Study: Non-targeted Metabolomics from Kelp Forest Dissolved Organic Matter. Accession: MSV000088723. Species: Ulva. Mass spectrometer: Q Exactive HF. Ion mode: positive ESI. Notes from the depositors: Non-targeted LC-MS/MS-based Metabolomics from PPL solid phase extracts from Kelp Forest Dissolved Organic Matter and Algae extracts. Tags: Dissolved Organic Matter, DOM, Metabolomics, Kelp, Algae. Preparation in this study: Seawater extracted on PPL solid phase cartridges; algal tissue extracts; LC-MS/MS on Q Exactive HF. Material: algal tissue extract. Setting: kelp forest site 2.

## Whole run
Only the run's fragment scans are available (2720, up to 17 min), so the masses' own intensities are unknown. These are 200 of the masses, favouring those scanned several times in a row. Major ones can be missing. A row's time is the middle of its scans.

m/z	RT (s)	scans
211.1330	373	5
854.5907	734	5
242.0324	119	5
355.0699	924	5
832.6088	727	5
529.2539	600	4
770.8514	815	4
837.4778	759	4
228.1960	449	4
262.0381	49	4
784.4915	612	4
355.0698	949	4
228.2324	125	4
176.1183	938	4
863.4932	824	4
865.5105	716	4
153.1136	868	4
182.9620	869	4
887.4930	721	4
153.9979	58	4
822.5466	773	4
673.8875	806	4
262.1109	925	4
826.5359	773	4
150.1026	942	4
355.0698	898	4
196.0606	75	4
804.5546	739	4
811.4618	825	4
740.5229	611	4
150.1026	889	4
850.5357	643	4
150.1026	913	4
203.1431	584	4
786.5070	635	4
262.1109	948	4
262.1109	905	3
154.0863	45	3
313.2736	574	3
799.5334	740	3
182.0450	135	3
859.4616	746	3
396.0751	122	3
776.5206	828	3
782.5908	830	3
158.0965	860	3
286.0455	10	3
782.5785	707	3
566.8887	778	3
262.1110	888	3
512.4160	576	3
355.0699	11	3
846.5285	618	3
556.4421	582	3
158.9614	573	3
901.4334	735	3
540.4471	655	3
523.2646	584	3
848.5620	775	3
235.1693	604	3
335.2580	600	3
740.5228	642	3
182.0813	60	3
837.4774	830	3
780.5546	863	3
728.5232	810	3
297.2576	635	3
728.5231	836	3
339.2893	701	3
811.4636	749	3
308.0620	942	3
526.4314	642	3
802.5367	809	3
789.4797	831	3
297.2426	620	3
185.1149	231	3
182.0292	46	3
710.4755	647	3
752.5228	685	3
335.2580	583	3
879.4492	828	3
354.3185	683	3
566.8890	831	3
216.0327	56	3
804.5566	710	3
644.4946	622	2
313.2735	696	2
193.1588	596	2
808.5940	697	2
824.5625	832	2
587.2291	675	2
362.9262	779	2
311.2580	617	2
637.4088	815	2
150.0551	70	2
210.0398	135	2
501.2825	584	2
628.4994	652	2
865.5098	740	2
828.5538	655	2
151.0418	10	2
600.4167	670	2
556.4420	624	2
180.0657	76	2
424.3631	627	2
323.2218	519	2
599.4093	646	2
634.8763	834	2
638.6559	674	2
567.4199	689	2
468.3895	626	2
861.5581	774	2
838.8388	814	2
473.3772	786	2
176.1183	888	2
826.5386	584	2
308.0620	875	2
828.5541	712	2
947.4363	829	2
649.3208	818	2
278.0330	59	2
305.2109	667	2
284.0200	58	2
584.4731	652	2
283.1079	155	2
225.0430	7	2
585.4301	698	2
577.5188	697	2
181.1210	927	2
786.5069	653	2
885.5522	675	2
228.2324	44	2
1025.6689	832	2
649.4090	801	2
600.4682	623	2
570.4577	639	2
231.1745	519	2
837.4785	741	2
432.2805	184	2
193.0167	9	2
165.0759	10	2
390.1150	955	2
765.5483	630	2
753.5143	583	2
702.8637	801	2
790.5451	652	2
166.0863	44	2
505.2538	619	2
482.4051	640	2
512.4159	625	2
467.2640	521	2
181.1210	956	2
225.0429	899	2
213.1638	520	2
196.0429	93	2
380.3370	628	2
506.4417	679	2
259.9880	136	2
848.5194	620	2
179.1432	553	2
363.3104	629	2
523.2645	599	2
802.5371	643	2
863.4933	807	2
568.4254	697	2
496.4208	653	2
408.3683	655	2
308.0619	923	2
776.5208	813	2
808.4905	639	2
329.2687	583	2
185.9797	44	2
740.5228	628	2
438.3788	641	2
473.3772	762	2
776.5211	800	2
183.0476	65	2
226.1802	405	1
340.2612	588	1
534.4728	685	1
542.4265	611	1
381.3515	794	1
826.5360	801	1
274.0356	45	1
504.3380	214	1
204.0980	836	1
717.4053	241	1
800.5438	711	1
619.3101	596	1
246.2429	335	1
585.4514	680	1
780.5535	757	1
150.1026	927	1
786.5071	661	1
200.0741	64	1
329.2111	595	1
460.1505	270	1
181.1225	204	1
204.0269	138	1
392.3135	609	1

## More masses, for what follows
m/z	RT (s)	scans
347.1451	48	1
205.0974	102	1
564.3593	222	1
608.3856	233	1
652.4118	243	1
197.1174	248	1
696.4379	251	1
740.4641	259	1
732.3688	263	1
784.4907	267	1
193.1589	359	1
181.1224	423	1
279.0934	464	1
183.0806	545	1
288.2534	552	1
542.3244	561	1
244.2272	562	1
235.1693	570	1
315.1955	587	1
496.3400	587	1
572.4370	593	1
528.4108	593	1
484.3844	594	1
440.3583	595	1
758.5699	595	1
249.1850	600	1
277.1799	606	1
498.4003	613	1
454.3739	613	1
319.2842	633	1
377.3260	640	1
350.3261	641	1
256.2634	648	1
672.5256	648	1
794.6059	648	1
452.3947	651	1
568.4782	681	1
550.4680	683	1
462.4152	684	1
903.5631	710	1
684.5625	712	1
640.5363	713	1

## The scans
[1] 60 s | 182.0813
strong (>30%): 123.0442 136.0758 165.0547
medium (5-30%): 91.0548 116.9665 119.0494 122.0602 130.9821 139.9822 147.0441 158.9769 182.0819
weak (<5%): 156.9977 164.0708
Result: C9H11NO3, [M+H]+: Tyrosine or an isomer (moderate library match). NC(Cc1ccc(O)cc1)C(=O)O. Class: Organic acids and derivatives / Carboxylic acids and derivatives.
Peaks:
  91.0548: C7H7+ (loss of C2H5NO3)
  119.0494: C8H7O+ (loss of CH5NO2)
  123.0442: C7H7O2+ (loss of C2H5NO)
  136.0758: C8H10NO+ (loss of CH2O2)
  147.0441: C9H7O2+ (loss of H2O + NH3)
  165.0547: C9H9O3+ (loss of NH3)
  182.0819: C9H12NO3+ (precursor)

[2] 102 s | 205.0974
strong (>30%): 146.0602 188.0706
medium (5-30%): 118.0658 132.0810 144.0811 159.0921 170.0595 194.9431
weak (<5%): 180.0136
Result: [M+H]+, C11H12N2O2, NC(Cc1c[nH]c2ccccc12)C(=O)O, Tryptophan [level 2] Alternative with the same formula: O=C(O)CNCc1c[nH]c2ccccc12. Compound class: Indoles and derivatives.
Peaks:
  118.0658: C8H8N+ (loss of C3H5NO2)
  132.0810: C9H10N+ (loss of C2H3NO2)
  144.0811: C10H10N+ (loss of CH3NO2)
  146.0602: C9H8NO+ (loss of C2H5NO)
  159.0921: C10H11N2+ (loss of CH2O2)
  188.0706: C11H10NO2+ (loss of NH3)

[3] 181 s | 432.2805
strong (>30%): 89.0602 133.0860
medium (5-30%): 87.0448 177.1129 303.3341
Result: [M+NH4]+ of C18H38O10, probably Nonaethylene glycol, OCCOCCOCCOCCOCCOCCOCCOCCOCCO. Confidence 0.86. Likely class: Organooxygen compounds.
Peaks:
  87.0448: C4H7O2+
  89.0602: C4H9O2+ from *CCOCCO
  133.0860: C6H13O3+ from *CCOCCOCCO
  177.1129: C8H17O4+ from *CCOCCOCCOCCO
Structure candidates for C18H38O10 [M+NH4]+, most likely first:
  Nonaethylene glycol, OCCOCCOCCOCCOCCOCCOCCOCCOCCO, p=86%
  something else, p=14%

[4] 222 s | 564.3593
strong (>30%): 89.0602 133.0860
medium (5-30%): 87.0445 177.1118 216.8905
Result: Tentative: dodecaethylene glycol (C24H50O13, [M+NH4]+), C(COCCOCCOCCOCCO)OCCOCCOCCOCCOCCOCCOCCO, or a close isomer. Class: Organic oxygen compounds / Organooxygen compounds.
Peaks:
  87.0445: C4H7O2+
  89.0602: C4H9O2+
  133.0860: C6H13O3+
  177.1118: C8H17O4+

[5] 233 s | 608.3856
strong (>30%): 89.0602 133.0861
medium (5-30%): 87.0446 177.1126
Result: HO-PEG13-OH, OCCOCCOCCOCCOCCOCCOCCOCCOCCOCCOCCOCCOCCO; C26H54O14, [M+NH4]+. No standard was run. Confidence 0.97. Likely class: Organooxygen compounds.
Peaks:
  87.0446: C4H7O2+
  89.0602: C4H9O2+ from *CCOCCO
  133.0861: C6H13O3+ from *CCOCCOCCO
  177.1126: C8H17O4+ from *CCOCCOCCOCCO
Structure candidates for C26H54O14 [M+NH4]+, most likely first:
  HO-PEG13-OH, OCCOCCOCCOCCOCCOCCOCCOCCOCCOCCOCCOCCOCCO, p=97%
  something else, p=3%

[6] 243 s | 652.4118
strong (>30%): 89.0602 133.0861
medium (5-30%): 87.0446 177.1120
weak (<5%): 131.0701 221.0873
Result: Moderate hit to HO-PEG14-OH, OCCOCCOCCOCCOCCOCCOCCOCCOCCOCCOCCOCCOCCOCCO; C28H58O15 as [M+NH4]+. The formula is firmer than the structure.
Peaks:
  87.0446: C4H7O2+
  89.0602: C4H9O2+
  131.0701: C6H11O3+
  133.0861: C6H13O3+
  177.1120: C8H17O4+

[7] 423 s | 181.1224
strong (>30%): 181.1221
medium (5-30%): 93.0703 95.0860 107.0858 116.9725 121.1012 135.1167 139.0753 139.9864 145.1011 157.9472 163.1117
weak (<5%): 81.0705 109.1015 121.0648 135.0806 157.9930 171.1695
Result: [M+H]+ of C11H16O2, probably Dihydroactinidiolide, CC1(C)CCCC2(C)OC(=O)C=C12. Confidence 0.86.
Peaks:
  81.0705: C6H9+ (loss of C5H8O2)
  93.0703: C7H9+ (loss of C4H8O2)
  95.0860: C7H11+ (loss of C4H6O2)
  107.0858: C8H11+ (loss of C3H6O2)
  109.1015: C8H13+ (loss of C3H4O2)
  121.0648: C8H9O+ (loss of C3H8O)
  121.1012: C9H13+ (loss of C2H4O2)
  135.0806: C9H11O+ (loss of C2H6O)
  135.1167: C10H15+ (loss of CH2O2)
  139.0753: C8H11O2+ (loss of C3H6)
  145.1011: C11H13+ (loss of 2 H2O)
  163.1117: C11H15O+ (loss of H2O)
  181.1221: C11H17O2+ (precursor)
Structure candidates for C11H16O2 [M+H]+, most likely first:
  Dihydroactinidiolide, CC1(C)CCCC2(C)OC(=O)C=C12, p=86%
  something else, p=14%

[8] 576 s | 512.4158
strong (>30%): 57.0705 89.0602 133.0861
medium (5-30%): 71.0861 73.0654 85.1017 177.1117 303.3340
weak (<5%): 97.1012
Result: [M+NH4]+ of C26H54O8; a weak lead is Dodecylheptaglycol, CCCCCCCCCCCCOCCOCCOCCOCCOCCOCCOCCO or something close to it. Confidence 0.52. Likely class: Organooxygen compounds.
Peaks:
  57.0705: C4H9+
  71.0861: C5H11+
  73.0654: C4H9O+
  85.1017: C6H13+
  89.0602: C4H9O2+
  97.1012: C7H13+
  133.0861: C6H13O3+

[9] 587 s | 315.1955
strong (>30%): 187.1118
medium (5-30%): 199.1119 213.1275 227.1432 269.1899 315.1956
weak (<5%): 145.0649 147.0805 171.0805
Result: [M+H]+, C20H26O3, CC(C)c1ccc2c(c1)C(=O)CC1C(C)(C(=O)O)CCCC21C, 1,4a-dimethyl-9-oxo-7-propan-2-yl-3,4,10,10a-tetrahydro-2H-phenanthrene-1-carboxylic acid [level 2]. Compound class: Lipids and lipid-like molecules > Prenol lipids.
Peaks:
  145.0649: C10H9O+ (loss of C10H18O2)
  147.0805: C10H11O+ (loss of C10H16O2)
  171.0805: C12H11O+ (loss of C8H16O2)
  187.1118: C13H15O+ (loss of C7H12O2)
  199.1119: C14H15O+ (loss of C6H12O2)
  213.1275: C15H17O+ (loss of C5H10O2)
  227.1432: C16H19O+ (loss of C4H8O2)
  315.1956: C20H27O3+ (precursor)

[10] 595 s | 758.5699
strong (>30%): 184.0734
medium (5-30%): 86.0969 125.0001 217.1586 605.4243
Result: Lipid: PC 34:2 (C42H80NO8P, [M+H]+).
Peaks:
  86.0969: C5H12N+
  125.0001: C2H6O4P+
  184.0734: C5H15NO4P+
  217.1586: C15H21O+

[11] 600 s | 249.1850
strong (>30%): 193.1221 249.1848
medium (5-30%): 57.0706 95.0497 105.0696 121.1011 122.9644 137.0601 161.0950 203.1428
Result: [M+H]+ of C16H24O2, probably 3',5'-Bis(tert-butyl)-4'-hydroxyacetophenone, CC(=O)c1cc(C(C)(C)C)c(O)c(C(C)(C)C)c1. Confidence 0.74.
Peaks:
  57.0706: C4H9+ from *C(C)(C)C
  95.0497: C6H7O+ (loss of C10H18O)
  105.0696: C8H9+ (loss of C8H16O2)
  121.1011: C9H13+ (loss of C7H12O2)
  137.0601: C8H9O2+ (loss of C8H16)
  193.1221: C12H17O2+ from *c1cc(C(C)=O)cc(C(C)(C)C)c1O
  203.1428: C14H19O+ (loss of C2H6O)
  249.1848: C16H25O2+ (precursor)
Structure candidates for C16H24O2 [M+H]+, most likely first:
  3',5'-Bis(tert-butyl)-4'-hydroxyacetophenone, CC(=O)c1cc(C(C)(C)C)c(O)c(C(C)(C)C)c1, p=74%
  1-(3,5-ditert-butyl-2-hydroxyphenyl)ethanone, CC(=O)c1cc(C(C)(C)C)cc(C(C)(C)C)c1O, p=3%
  7-tert-butyl-2,2,8-trimethyl-3,4-dihydrochromen-6-ol, Cc1c2c(cc(O)c1C(C)(C)C)CCC(C)(C)O2, p=3%
  something else, p=20%

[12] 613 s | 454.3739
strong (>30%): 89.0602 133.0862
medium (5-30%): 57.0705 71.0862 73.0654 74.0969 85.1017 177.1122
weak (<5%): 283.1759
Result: [M+NH4]+ of C23H48O7; a weak lead is CCCCCCCCCCCOCCOCCOCCOCCOCCOCCO or something close to it. Confidence 0.66. Likely class: Organooxygen compounds.
Peaks:
  57.0705: C4H9+
  71.0862: C5H11+
  73.0654: C4H9O+
  85.1017: C6H13+
  89.0602: C4H9O2+
  133.0862: C6H13O3+
  177.1122: C8H17O4+
  283.1759: C12H27O7+ (loss of C11H25N)

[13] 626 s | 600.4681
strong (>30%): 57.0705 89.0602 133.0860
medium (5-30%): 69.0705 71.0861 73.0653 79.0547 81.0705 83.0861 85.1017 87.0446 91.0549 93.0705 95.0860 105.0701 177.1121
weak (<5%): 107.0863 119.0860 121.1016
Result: Tentative: Polidocanol (C30H62O10, [M+NH4]+), CCCCCCCCCCCCOCCOCCOCCOCCOCCOCCOCCOCCOCCO, or a close isomer. The spectrum does not place double bonds or branches. Belongs to Organic oxygen compounds > Organooxygen compounds.
Peaks:
  57.0705: C4H9+
  69.0705: C5H9+
  71.0861: C5H11+
  73.0653: C4H9O+
  83.0861: C6H11+
  85.1017: C6H13+
  87.0446: C4H7O2+
  89.0602: C4H9O2+
  133.0860: C6H13O3+
  177.1121: C8H17O4+

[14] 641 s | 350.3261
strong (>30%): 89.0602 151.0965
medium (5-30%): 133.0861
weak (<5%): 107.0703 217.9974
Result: [M+NH4]+ of C19H40O4; a weak lead is 2-[2-(2-tridecoxyethoxy)ethoxy]ethanol, CCCCCCCCCCCCCOCCOCCOCCO or something close to it. Confidence 0.56. Likely class: Organooxygen compounds.
Peaks:
  107.0703: C4H11O3+
  151.0965: C6H15O4+ (loss of C13H29N)

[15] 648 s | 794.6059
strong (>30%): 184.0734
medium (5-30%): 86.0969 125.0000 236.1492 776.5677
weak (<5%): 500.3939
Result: Lipid: PC O-38:5 (C46H84NO7P, [M+H]+).
Peaks:
  86.0969: C5H12N+
  125.0000: C2H6O4P+
  184.0734: C5H15NO4P+

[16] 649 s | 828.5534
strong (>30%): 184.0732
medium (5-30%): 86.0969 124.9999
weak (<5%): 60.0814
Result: [M+H]+ of PC 40:9, C48H78NO8P (rule-based lipid annotation). Sum composition; the individual chains are not resolved.
Peaks:
  60.0814: C3H10N+
  86.0969: C5H12N+
  124.9999: C2H6O4P+
  184.0732: C5H15NO4P+

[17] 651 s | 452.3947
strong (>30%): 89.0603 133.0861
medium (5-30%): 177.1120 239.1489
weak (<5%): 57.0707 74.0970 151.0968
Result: Likely CCCCCCCCCCCCCCOCCOCCOCCOCCOCCO or a close isomer (C24H50O6, [M+NH4]+). Confidence 0.75. Likely class: Organooxygen compounds.
Peaks:
  57.0707: C4H9+
  151.0968: C6H15O4+
  239.1489: C10H23O6+

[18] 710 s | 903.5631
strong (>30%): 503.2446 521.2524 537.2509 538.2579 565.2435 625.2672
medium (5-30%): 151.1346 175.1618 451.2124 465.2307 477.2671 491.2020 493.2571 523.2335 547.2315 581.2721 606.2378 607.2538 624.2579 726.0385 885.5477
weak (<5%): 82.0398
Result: [M+H]+ of C55H74N4O7; a weak lead is C=Cc1c(C)c2cc3nc(c4c5nc(cc6[nH]c(cc1[nH]2)c(C)c6CC)C(C)=C5C(=O)OC4(O)C(=O)OC)C(CCC(=O)OCC=C(C)CCCC(C)CCCC(C)CCCC(C)C)C3C or something close to it. Confidence 0.60. Likely class: Tetrapyrroles and derivatives.
Peaks:
  82.0398: C3H4N3+
  451.2124: C27H31O6+
  465.2307: C29H29N4O2+
  477.2671: C31H33N4O+
  491.2020: C36H27O2+
  521.2524: C29H35N3O6+•
  523.2335: C28H33N3O7+•
  537.2509: C32H33N4O4+
  538.2579: C29H36N3O7+
  625.2672: C35H37N4O7+

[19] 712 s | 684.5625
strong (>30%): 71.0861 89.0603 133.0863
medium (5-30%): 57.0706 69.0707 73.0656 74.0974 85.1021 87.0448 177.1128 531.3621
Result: [M+NH4]+ of C36H74O10; a weak lead is CCCCCCCCCCCCCCCCCCOCCOCCOCCOCCOCCOCCOCCOCCOCCO or something close to it. Confidence 0.53. Likely class: Organooxygen compounds.
Peaks:
  57.0706: C4H9+
  69.0707: C5H9+
  71.0861: C5H11+
  73.0656: C4H9O+
  85.1021: C6H13+
  87.0448: C4H7O2+

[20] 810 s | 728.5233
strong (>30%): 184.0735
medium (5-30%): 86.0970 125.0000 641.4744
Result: phosphatidylcholine; PC 32:3; C40H74NO8P; [M+H]+.
Peaks:
  86.0970: C5H12N+
  125.0000: C2H6O4P+
  184.0735: C5H15NO4P+

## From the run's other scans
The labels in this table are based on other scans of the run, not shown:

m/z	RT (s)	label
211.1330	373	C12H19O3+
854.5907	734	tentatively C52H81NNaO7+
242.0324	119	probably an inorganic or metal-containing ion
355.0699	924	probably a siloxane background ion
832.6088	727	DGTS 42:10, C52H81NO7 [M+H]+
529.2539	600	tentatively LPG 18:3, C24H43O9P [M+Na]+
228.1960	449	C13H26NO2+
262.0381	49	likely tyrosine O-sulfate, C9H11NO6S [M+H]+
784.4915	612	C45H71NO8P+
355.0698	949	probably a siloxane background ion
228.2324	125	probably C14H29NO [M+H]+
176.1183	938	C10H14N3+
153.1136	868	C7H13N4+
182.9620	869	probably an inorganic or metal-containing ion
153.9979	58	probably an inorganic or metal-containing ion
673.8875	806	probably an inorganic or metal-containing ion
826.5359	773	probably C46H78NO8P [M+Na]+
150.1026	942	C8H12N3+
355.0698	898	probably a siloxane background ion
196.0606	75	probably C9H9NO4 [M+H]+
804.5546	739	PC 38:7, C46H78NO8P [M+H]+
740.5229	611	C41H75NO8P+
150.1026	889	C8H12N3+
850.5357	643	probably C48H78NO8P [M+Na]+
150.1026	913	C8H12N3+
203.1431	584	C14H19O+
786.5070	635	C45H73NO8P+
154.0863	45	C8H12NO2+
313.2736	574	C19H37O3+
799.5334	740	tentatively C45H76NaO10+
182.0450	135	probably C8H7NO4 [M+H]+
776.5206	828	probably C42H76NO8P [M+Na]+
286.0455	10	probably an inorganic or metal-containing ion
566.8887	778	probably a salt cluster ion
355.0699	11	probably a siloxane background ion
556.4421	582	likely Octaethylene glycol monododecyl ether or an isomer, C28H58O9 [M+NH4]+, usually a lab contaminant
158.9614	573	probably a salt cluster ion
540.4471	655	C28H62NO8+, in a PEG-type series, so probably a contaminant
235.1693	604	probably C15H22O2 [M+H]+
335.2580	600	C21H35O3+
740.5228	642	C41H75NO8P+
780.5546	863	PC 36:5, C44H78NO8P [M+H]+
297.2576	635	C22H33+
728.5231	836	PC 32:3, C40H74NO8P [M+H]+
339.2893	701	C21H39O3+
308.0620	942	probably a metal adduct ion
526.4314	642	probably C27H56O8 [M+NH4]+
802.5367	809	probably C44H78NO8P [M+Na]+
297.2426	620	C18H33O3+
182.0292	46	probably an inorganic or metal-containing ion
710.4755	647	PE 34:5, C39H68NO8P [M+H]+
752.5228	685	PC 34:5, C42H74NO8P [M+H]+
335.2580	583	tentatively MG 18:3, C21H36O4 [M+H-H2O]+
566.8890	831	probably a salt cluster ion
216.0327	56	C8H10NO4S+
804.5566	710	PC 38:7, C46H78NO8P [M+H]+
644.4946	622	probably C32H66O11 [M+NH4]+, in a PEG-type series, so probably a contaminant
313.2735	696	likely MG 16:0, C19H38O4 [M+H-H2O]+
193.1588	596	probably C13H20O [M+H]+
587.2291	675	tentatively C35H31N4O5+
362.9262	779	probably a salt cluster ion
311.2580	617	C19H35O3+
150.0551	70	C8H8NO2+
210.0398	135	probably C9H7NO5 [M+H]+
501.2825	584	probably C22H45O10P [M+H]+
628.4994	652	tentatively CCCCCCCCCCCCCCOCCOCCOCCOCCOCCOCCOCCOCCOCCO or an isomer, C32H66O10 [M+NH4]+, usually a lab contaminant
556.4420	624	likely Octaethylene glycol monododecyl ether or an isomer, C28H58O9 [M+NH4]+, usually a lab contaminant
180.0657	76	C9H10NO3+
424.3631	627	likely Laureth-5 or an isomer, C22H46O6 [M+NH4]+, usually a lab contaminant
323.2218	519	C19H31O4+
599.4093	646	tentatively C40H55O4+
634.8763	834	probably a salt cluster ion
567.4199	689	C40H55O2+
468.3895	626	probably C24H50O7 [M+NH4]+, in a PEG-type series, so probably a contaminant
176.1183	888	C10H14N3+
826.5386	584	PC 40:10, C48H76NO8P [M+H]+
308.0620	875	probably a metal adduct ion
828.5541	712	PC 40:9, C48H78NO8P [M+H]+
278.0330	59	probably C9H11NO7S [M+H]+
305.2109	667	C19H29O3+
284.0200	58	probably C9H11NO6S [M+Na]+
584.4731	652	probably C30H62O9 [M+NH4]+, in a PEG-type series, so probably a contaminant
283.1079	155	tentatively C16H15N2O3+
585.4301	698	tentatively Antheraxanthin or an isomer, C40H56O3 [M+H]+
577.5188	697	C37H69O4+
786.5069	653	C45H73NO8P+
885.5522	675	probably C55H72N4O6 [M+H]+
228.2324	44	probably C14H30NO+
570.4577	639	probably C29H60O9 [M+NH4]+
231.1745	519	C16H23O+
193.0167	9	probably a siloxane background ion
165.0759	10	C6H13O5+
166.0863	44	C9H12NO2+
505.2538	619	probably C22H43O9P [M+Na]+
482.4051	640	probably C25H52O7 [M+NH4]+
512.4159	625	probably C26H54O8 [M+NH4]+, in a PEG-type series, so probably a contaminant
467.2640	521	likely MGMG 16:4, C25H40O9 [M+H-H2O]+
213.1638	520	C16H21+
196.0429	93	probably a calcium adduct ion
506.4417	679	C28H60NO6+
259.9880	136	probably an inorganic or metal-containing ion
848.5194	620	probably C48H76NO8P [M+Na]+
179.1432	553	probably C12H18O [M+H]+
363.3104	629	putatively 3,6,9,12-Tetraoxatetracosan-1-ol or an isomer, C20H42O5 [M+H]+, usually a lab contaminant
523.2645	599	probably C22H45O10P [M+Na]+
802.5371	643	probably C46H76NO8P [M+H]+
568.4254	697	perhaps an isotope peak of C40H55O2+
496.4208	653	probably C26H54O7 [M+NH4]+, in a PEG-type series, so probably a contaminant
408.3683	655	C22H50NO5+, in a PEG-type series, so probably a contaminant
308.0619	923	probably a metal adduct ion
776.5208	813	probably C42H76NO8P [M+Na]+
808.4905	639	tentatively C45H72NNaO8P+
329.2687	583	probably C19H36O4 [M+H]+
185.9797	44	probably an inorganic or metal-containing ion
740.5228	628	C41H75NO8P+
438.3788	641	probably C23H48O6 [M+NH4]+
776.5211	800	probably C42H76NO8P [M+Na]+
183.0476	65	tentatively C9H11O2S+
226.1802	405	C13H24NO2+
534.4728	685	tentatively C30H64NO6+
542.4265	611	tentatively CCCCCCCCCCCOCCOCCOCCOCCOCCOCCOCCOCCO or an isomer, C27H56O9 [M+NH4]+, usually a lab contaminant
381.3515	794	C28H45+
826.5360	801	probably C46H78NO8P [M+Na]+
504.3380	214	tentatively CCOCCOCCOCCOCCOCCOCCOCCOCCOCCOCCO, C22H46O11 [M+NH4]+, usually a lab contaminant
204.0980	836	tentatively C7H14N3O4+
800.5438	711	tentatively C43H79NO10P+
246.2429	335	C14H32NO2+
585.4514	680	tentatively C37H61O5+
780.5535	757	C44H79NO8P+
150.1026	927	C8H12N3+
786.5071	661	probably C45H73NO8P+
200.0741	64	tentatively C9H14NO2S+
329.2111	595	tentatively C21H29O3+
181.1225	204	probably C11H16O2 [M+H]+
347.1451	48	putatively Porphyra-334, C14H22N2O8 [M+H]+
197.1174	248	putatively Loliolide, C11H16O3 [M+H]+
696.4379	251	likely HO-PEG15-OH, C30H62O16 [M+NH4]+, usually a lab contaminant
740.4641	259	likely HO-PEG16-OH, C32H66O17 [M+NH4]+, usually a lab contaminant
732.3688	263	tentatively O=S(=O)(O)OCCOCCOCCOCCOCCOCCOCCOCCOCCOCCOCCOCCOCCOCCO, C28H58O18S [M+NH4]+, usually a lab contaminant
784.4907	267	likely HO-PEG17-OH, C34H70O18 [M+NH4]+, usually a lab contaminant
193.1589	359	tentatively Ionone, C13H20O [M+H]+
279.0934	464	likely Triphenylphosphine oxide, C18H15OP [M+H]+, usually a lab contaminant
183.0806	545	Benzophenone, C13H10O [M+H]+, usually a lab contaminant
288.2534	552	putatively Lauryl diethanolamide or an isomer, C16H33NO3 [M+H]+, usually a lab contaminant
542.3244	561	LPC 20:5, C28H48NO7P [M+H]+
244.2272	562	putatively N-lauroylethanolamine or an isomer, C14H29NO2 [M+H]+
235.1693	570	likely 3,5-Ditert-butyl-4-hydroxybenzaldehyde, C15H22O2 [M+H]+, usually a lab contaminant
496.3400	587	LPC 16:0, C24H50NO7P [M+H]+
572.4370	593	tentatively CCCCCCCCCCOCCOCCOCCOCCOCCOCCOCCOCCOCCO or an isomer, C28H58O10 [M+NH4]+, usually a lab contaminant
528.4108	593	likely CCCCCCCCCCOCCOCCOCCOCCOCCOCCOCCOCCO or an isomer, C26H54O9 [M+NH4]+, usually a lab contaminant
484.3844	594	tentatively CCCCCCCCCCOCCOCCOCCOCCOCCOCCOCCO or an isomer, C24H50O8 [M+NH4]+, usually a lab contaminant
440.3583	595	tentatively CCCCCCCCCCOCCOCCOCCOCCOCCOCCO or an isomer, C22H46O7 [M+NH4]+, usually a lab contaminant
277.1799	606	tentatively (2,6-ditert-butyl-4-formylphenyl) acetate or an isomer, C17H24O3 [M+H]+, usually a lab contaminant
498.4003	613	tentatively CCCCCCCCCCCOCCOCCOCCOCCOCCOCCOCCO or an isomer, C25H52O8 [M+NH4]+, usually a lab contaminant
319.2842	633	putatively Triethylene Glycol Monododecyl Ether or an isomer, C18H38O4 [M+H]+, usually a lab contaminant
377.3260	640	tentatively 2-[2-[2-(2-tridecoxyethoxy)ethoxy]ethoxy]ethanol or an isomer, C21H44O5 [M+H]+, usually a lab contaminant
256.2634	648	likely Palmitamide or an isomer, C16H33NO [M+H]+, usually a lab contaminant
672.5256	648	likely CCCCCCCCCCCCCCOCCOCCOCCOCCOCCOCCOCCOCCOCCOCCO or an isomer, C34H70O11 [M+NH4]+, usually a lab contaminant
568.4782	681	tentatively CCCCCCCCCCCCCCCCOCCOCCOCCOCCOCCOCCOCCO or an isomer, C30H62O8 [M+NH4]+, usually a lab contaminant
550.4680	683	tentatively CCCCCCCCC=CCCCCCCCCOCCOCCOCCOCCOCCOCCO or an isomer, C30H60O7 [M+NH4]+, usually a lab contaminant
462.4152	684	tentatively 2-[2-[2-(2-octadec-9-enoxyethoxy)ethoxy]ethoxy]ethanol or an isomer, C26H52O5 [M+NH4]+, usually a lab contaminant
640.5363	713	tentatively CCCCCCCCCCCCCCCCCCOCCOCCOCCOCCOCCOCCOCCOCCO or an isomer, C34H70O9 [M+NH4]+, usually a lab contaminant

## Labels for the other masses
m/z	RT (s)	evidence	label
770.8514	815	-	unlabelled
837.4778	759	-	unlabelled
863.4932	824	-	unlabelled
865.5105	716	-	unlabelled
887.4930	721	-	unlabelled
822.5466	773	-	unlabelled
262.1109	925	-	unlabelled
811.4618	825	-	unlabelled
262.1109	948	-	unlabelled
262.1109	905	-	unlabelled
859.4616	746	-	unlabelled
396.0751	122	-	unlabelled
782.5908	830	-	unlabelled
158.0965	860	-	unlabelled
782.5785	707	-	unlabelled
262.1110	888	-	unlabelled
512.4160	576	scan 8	tentatively Dodecylheptaglycol or an isomer, C26H54O8 [M+NH4]+, usually a lab contaminant
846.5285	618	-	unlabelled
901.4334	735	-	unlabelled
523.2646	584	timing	probably [M+Na]+ of the molecule that gives 501.2825 (C22H45O10P)
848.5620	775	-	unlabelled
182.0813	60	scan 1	tentatively Tyrosine or an isomer, C9H11NO3 [M+H]+
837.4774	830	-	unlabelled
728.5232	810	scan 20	PC 32:3, C40H74NO8P [M+H]+
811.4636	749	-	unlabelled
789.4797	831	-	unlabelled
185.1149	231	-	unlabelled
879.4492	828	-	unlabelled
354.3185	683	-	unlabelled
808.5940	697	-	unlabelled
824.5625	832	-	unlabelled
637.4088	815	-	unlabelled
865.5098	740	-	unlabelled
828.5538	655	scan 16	PC 40:9, C48H78NO8P [M+H]+
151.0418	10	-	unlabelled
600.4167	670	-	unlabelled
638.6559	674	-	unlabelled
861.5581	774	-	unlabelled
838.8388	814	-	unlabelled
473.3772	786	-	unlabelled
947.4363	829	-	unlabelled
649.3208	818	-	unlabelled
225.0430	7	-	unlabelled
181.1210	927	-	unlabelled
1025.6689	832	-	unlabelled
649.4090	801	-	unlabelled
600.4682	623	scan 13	tentatively Polidocanol or an isomer, C30H62O10 [M+NH4]+, usually a lab contaminant
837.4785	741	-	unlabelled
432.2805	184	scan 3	likely Nonaethylene glycol, C18H38O10 [M+NH4]+, usually a lab contaminant
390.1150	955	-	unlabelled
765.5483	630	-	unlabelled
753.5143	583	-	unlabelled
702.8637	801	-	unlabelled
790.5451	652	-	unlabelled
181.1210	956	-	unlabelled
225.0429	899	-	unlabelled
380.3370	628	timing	probably [M+NH4]+ of the molecule that gives 363.3104 (putatively 3,6,9,12-Tetraoxatetracosan-1-ol or an isomer), usually a lab contaminant
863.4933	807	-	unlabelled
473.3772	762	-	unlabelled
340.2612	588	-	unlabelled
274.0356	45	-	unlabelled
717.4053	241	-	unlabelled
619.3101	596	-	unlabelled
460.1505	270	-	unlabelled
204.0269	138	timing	probably [M+Na]+ of the molecule that gives 182.0450 (C8H7NO4)
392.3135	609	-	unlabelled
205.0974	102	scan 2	putatively Tryptophan or an isomer, C11H12N2O2 [M+H]+
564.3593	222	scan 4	tentatively dodecaethylene glycol or an isomer, C24H50O13 [M+NH4]+, usually a lab contaminant
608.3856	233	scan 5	HO-PEG13-OH, C26H54O14 [M+NH4]+, usually a lab contaminant
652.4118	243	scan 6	tentatively HO-PEG14-OH or an isomer, C28H58O15 [M+NH4]+, usually a lab contaminant
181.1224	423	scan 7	likely Dihydroactinidiolide, C11H16O2 [M+H]+
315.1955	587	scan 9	putatively 1,4a-dimethyl-9-oxo-7-propan-2-yl-3,4,10,10a-tetrahydro-2H-phenanthrene-1-carboxylic acid, C20H26O3 [M+H]+
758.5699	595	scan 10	PC 34:2, C42H80NO8P [M+H]+
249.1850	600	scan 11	likely 3',5'-Bis(tert-butyl)-4'-hydroxyacetophenone, C16H24O2 [M+H]+, usually a lab contaminant
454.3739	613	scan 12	tentatively CCCCCCCCCCCOCCOCCOCCOCCOCCOCCO or an isomer, C23H48O7 [M+NH4]+, usually a lab contaminant
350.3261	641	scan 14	tentatively 2-[2-(2-tridecoxyethoxy)ethoxy]ethanol or an isomer, C19H40O4 [M+NH4]+, usually a lab contaminant
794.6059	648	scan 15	PC O-38:5, C46H84NO7P [M+H]+
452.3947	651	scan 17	likely CCCCCCCCCCCCCCOCCOCCOCCOCCOCCO or an isomer, C24H50O6 [M+NH4]+, usually a lab contaminant
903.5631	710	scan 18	tentatively C=Cc1c(C)c2cc3nc(c4c5nc(cc6[nH]c(cc1[nH]2)c(C)c6CC)C(C)=C5C(=O)OC4(O)C(=O)OC)C(CCC(=O)OCC=C(C)CCCC(C)CCCC(C)CCCC(C)C)C3C or an isomer, C55H74N4O7 [M+H]+
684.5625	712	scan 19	tentatively CCCCCCCCCCCCCCCCCCOCCOCCOCCOCCOCCOCCOCCOCCOCCO or an isomer, C36H74O10 [M+NH4]+, usually a lab contaminant

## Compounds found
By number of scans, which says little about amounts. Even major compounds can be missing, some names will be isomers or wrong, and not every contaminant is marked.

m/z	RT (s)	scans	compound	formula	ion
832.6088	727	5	DGTS 42:10	C52H81NO7	[M+H]+
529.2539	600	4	tentatively LPG 18:3	C24H43O9P	[M+Na]+
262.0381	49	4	likely tyrosine O-sulfate	C9H11NO6S	[M+H]+
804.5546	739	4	PC 38:7	C46H78NO8P	[M+H]+
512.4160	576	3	tentatively Dodecylheptaglycol or an isomer, usually a lab contaminant	C26H54O8	[M+NH4]+
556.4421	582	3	likely Octaethylene glycol monododecyl ether or an isomer, usually a lab contaminant	C28H58O9	[M+NH4]+
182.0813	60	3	tentatively Tyrosine or an isomer	C9H11NO3	[M+H]+
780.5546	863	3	PC 36:5	C44H78NO8P	[M+H]+
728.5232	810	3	PC 32:3	C40H74NO8P	[M+H]+
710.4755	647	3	PE 34:5	C39H68NO8P	[M+H]+
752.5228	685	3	PC 34:5	C42H74NO8P	[M+H]+
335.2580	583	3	tentatively MG 18:3	C21H36O4	[M+H-H2O]+
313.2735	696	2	likely MG 16:0	C19H38O4	[M+H-H2O]+
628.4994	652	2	tentatively CCCCCCCCCCCCCCOCCOCCOCCOCCOCCOCCOCCOCCOCCO or an isomer, usually a lab contaminant	C32H66O10	[M+NH4]+
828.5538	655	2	PC 40:9	C48H78NO8P	[M+H]+
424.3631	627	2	likely Laureth-5 or an isomer, usually a lab contaminant	C22H46O6	[M+NH4]+
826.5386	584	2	PC 40:10	C48H76NO8P	[M+H]+
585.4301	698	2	tentatively Antheraxanthin or an isomer	C40H56O3	[M+H]+
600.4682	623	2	tentatively Polidocanol or an isomer, usually a lab contaminant	C30H62O10	[M+NH4]+
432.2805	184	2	likely Nonaethylene glycol, usually a lab contaminant	C18H38O10	[M+NH4]+
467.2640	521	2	likely MGMG 16:4	C25H40O9	[M+H-H2O]+
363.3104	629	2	putatively 3,6,9,12-Tetraoxatetracosan-1-ol or an isomer, usually a lab contaminant	C20H42O5	[M+H]+
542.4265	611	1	tentatively CCCCCCCCCCCOCCOCCOCCOCCOCCOCCOCCOCCO or an isomer, usually a lab contaminant	C27H56O9	[M+NH4]+
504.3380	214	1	tentatively CCOCCOCCOCCOCCOCCOCCOCCOCCOCCOCCO, usually a lab contaminant	C22H46O11	[M+NH4]+
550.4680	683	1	tentatively CCCCCCCCC=CCCCCCCCCOCCOCCOCCOCCOCCOCCO or an isomer, usually a lab contaminant	C30H60O7	[M+NH4]+
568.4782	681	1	tentatively CCCCCCCCCCCCCCCCOCCOCCOCCOCCOCCOCCOCCO or an isomer, usually a lab contaminant	C30H62O8	[M+NH4]+
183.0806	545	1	Benzophenone, usually a lab contaminant	C13H10O	[M+H]+
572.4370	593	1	tentatively CCCCCCCCCCOCCOCCOCCOCCOCCOCCOCCOCCOCCO or an isomer, usually a lab contaminant	C28H58O10	[M+NH4]+
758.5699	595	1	PC 34:2	C42H80NO8P	[M+H]+
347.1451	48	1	putatively Porphyra-334	C14H22N2O8	[M+H]+
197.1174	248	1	putatively Loliolide	C11H16O3	[M+H]+
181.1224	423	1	likely Dihydroactinidiolide	C11H16O2	[M+H]+
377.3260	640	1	tentatively 2-[2-[2-(2-tridecoxyethoxy)ethoxy]ethoxy]ethanol or an isomer, usually a lab contaminant	C21H44O5	[M+H]+
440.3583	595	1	tentatively CCCCCCCCCCOCCOCCOCCOCCOCCOCCO or an isomer, usually a lab contaminant	C22H46O7	[M+NH4]+
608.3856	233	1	HO-PEG13-OH, usually a lab contaminant	C26H54O14	[M+NH4]+
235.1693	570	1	likely 3,5-Ditert-butyl-4-hydroxybenzaldehyde, usually a lab contaminant	C15H22O2	[M+H]+
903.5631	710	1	tentatively C=Cc1c(C)c2cc3nc(c4c5nc(cc6[nH]c(cc1[nH]2)c(C)c6CC)C(C)=C5C(=O)OC4(O)C(=O)OC)C(CCC(=O)OCC=C(C)CCCC(C)CCCC(C)CCCC(C)C)C3C or an isomer	C55H74N4O7	[M+H]+
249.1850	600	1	likely 3',5'-Bis(tert-butyl)-4'-hydroxyacetophenone, usually a lab contaminant	C16H24O2	[M+H]+
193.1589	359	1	tentatively Ionone	C13H20O	[M+H]+
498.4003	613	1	tentatively CCCCCCCCCCCOCCOCCOCCOCCOCCOCCOCCO or an isomer, usually a lab contaminant	C25H52O8	[M+NH4]+
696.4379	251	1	likely HO-PEG15-OH, usually a lab contaminant	C30H62O16	[M+NH4]+
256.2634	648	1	likely Palmitamide or an isomer, usually a lab contaminant	C16H33NO	[M+H]+
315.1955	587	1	putatively 1,4a-dimethyl-9-oxo-7-propan-2-yl-3,4,10,10a-tetrahydro-2H-phenanthrene-1-carboxylic acid	C20H26O3	[M+H]+
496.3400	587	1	LPC 16:0	C24H50NO7P	[M+H]+
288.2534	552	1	putatively Lauryl diethanolamide or an isomer, usually a lab contaminant	C16H33NO3	[M+H]+
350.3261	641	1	tentatively 2-[2-(2-tridecoxyethoxy)ethoxy]ethanol or an isomer, usually a lab contaminant	C19H40O4	[M+NH4]+
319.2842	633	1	putatively Triethylene Glycol Monododecyl Ether or an isomer, usually a lab contaminant	C18H38O4	[M+H]+
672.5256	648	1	likely CCCCCCCCCCCCCCOCCOCCOCCOCCOCCOCCOCCOCCOCCOCCO or an isomer, usually a lab contaminant	C34H70O11	[M+NH4]+
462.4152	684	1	tentatively 2-[2-[2-(2-octadec-9-enoxyethoxy)ethoxy]ethoxy]ethanol or an isomer, usually a lab contaminant	C26H52O5	[M+NH4]+
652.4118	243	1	tentatively HO-PEG14-OH or an isomer, usually a lab contaminant	C28H58O15	[M+NH4]+
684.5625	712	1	tentatively CCCCCCCCCCCCCCCCCCOCCOCCOCCOCCOCCOCCOCCOCCOCCO or an isomer, usually a lab contaminant	C36H74O10	[M+NH4]+
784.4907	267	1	likely HO-PEG17-OH, usually a lab contaminant	C34H70O18	[M+NH4]+
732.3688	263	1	tentatively O=S(=O)(O)OCCOCCOCCOCCOCCOCCOCCOCCOCCOCCOCCOCCOCCOCCO, usually a lab contaminant	C28H58O18S	[M+NH4]+
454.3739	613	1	tentatively CCCCCCCCCCCOCCOCCOCCOCCOCCOCCO or an isomer, usually a lab contaminant	C23H48O7	[M+NH4]+
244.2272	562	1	putatively N-lauroylethanolamine or an isomer	C14H29NO2	[M+H]+
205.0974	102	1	putatively Tryptophan or an isomer	C11H12N2O2	[M+H]+
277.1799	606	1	tentatively (2,6-ditert-butyl-4-formylphenyl) acetate or an isomer, usually a lab contaminant	C17H24O3	[M+H]+
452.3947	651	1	likely CCCCCCCCCCCCCCOCCOCCOCCOCCOCCO or an isomer, usually a lab contaminant	C24H50O6	[M+NH4]+
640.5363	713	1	tentatively CCCCCCCCCCCCCCCCCCOCCOCCOCCOCCOCCOCCOCCOCCO or an isomer, usually a lab contaminant	C34H70O9	[M+NH4]+
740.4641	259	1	likely HO-PEG16-OH, usually a lab contaminant	C32H66O17	[M+NH4]+
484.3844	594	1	tentatively CCCCCCCCCCOCCOCCOCCOCCOCCOCCOCCO or an isomer, usually a lab contaminant	C24H50O8	[M+NH4]+
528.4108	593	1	likely CCCCCCCCCCOCCOCCOCCOCCOCCOCCOCCOCCO or an isomer, usually a lab contaminant	C26H54O9	[M+NH4]+
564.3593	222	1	tentatively dodecaethylene glycol or an isomer, usually a lab contaminant	C24H50O13	[M+NH4]+
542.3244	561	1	LPC 20:5	C28H48NO7P	[M+H]+
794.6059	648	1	PC O-38:5	C46H84NO7P	[M+H]+
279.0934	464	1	likely Triphenylphosphine oxide, usually a lab contaminant	C18H15OP	[M+H]+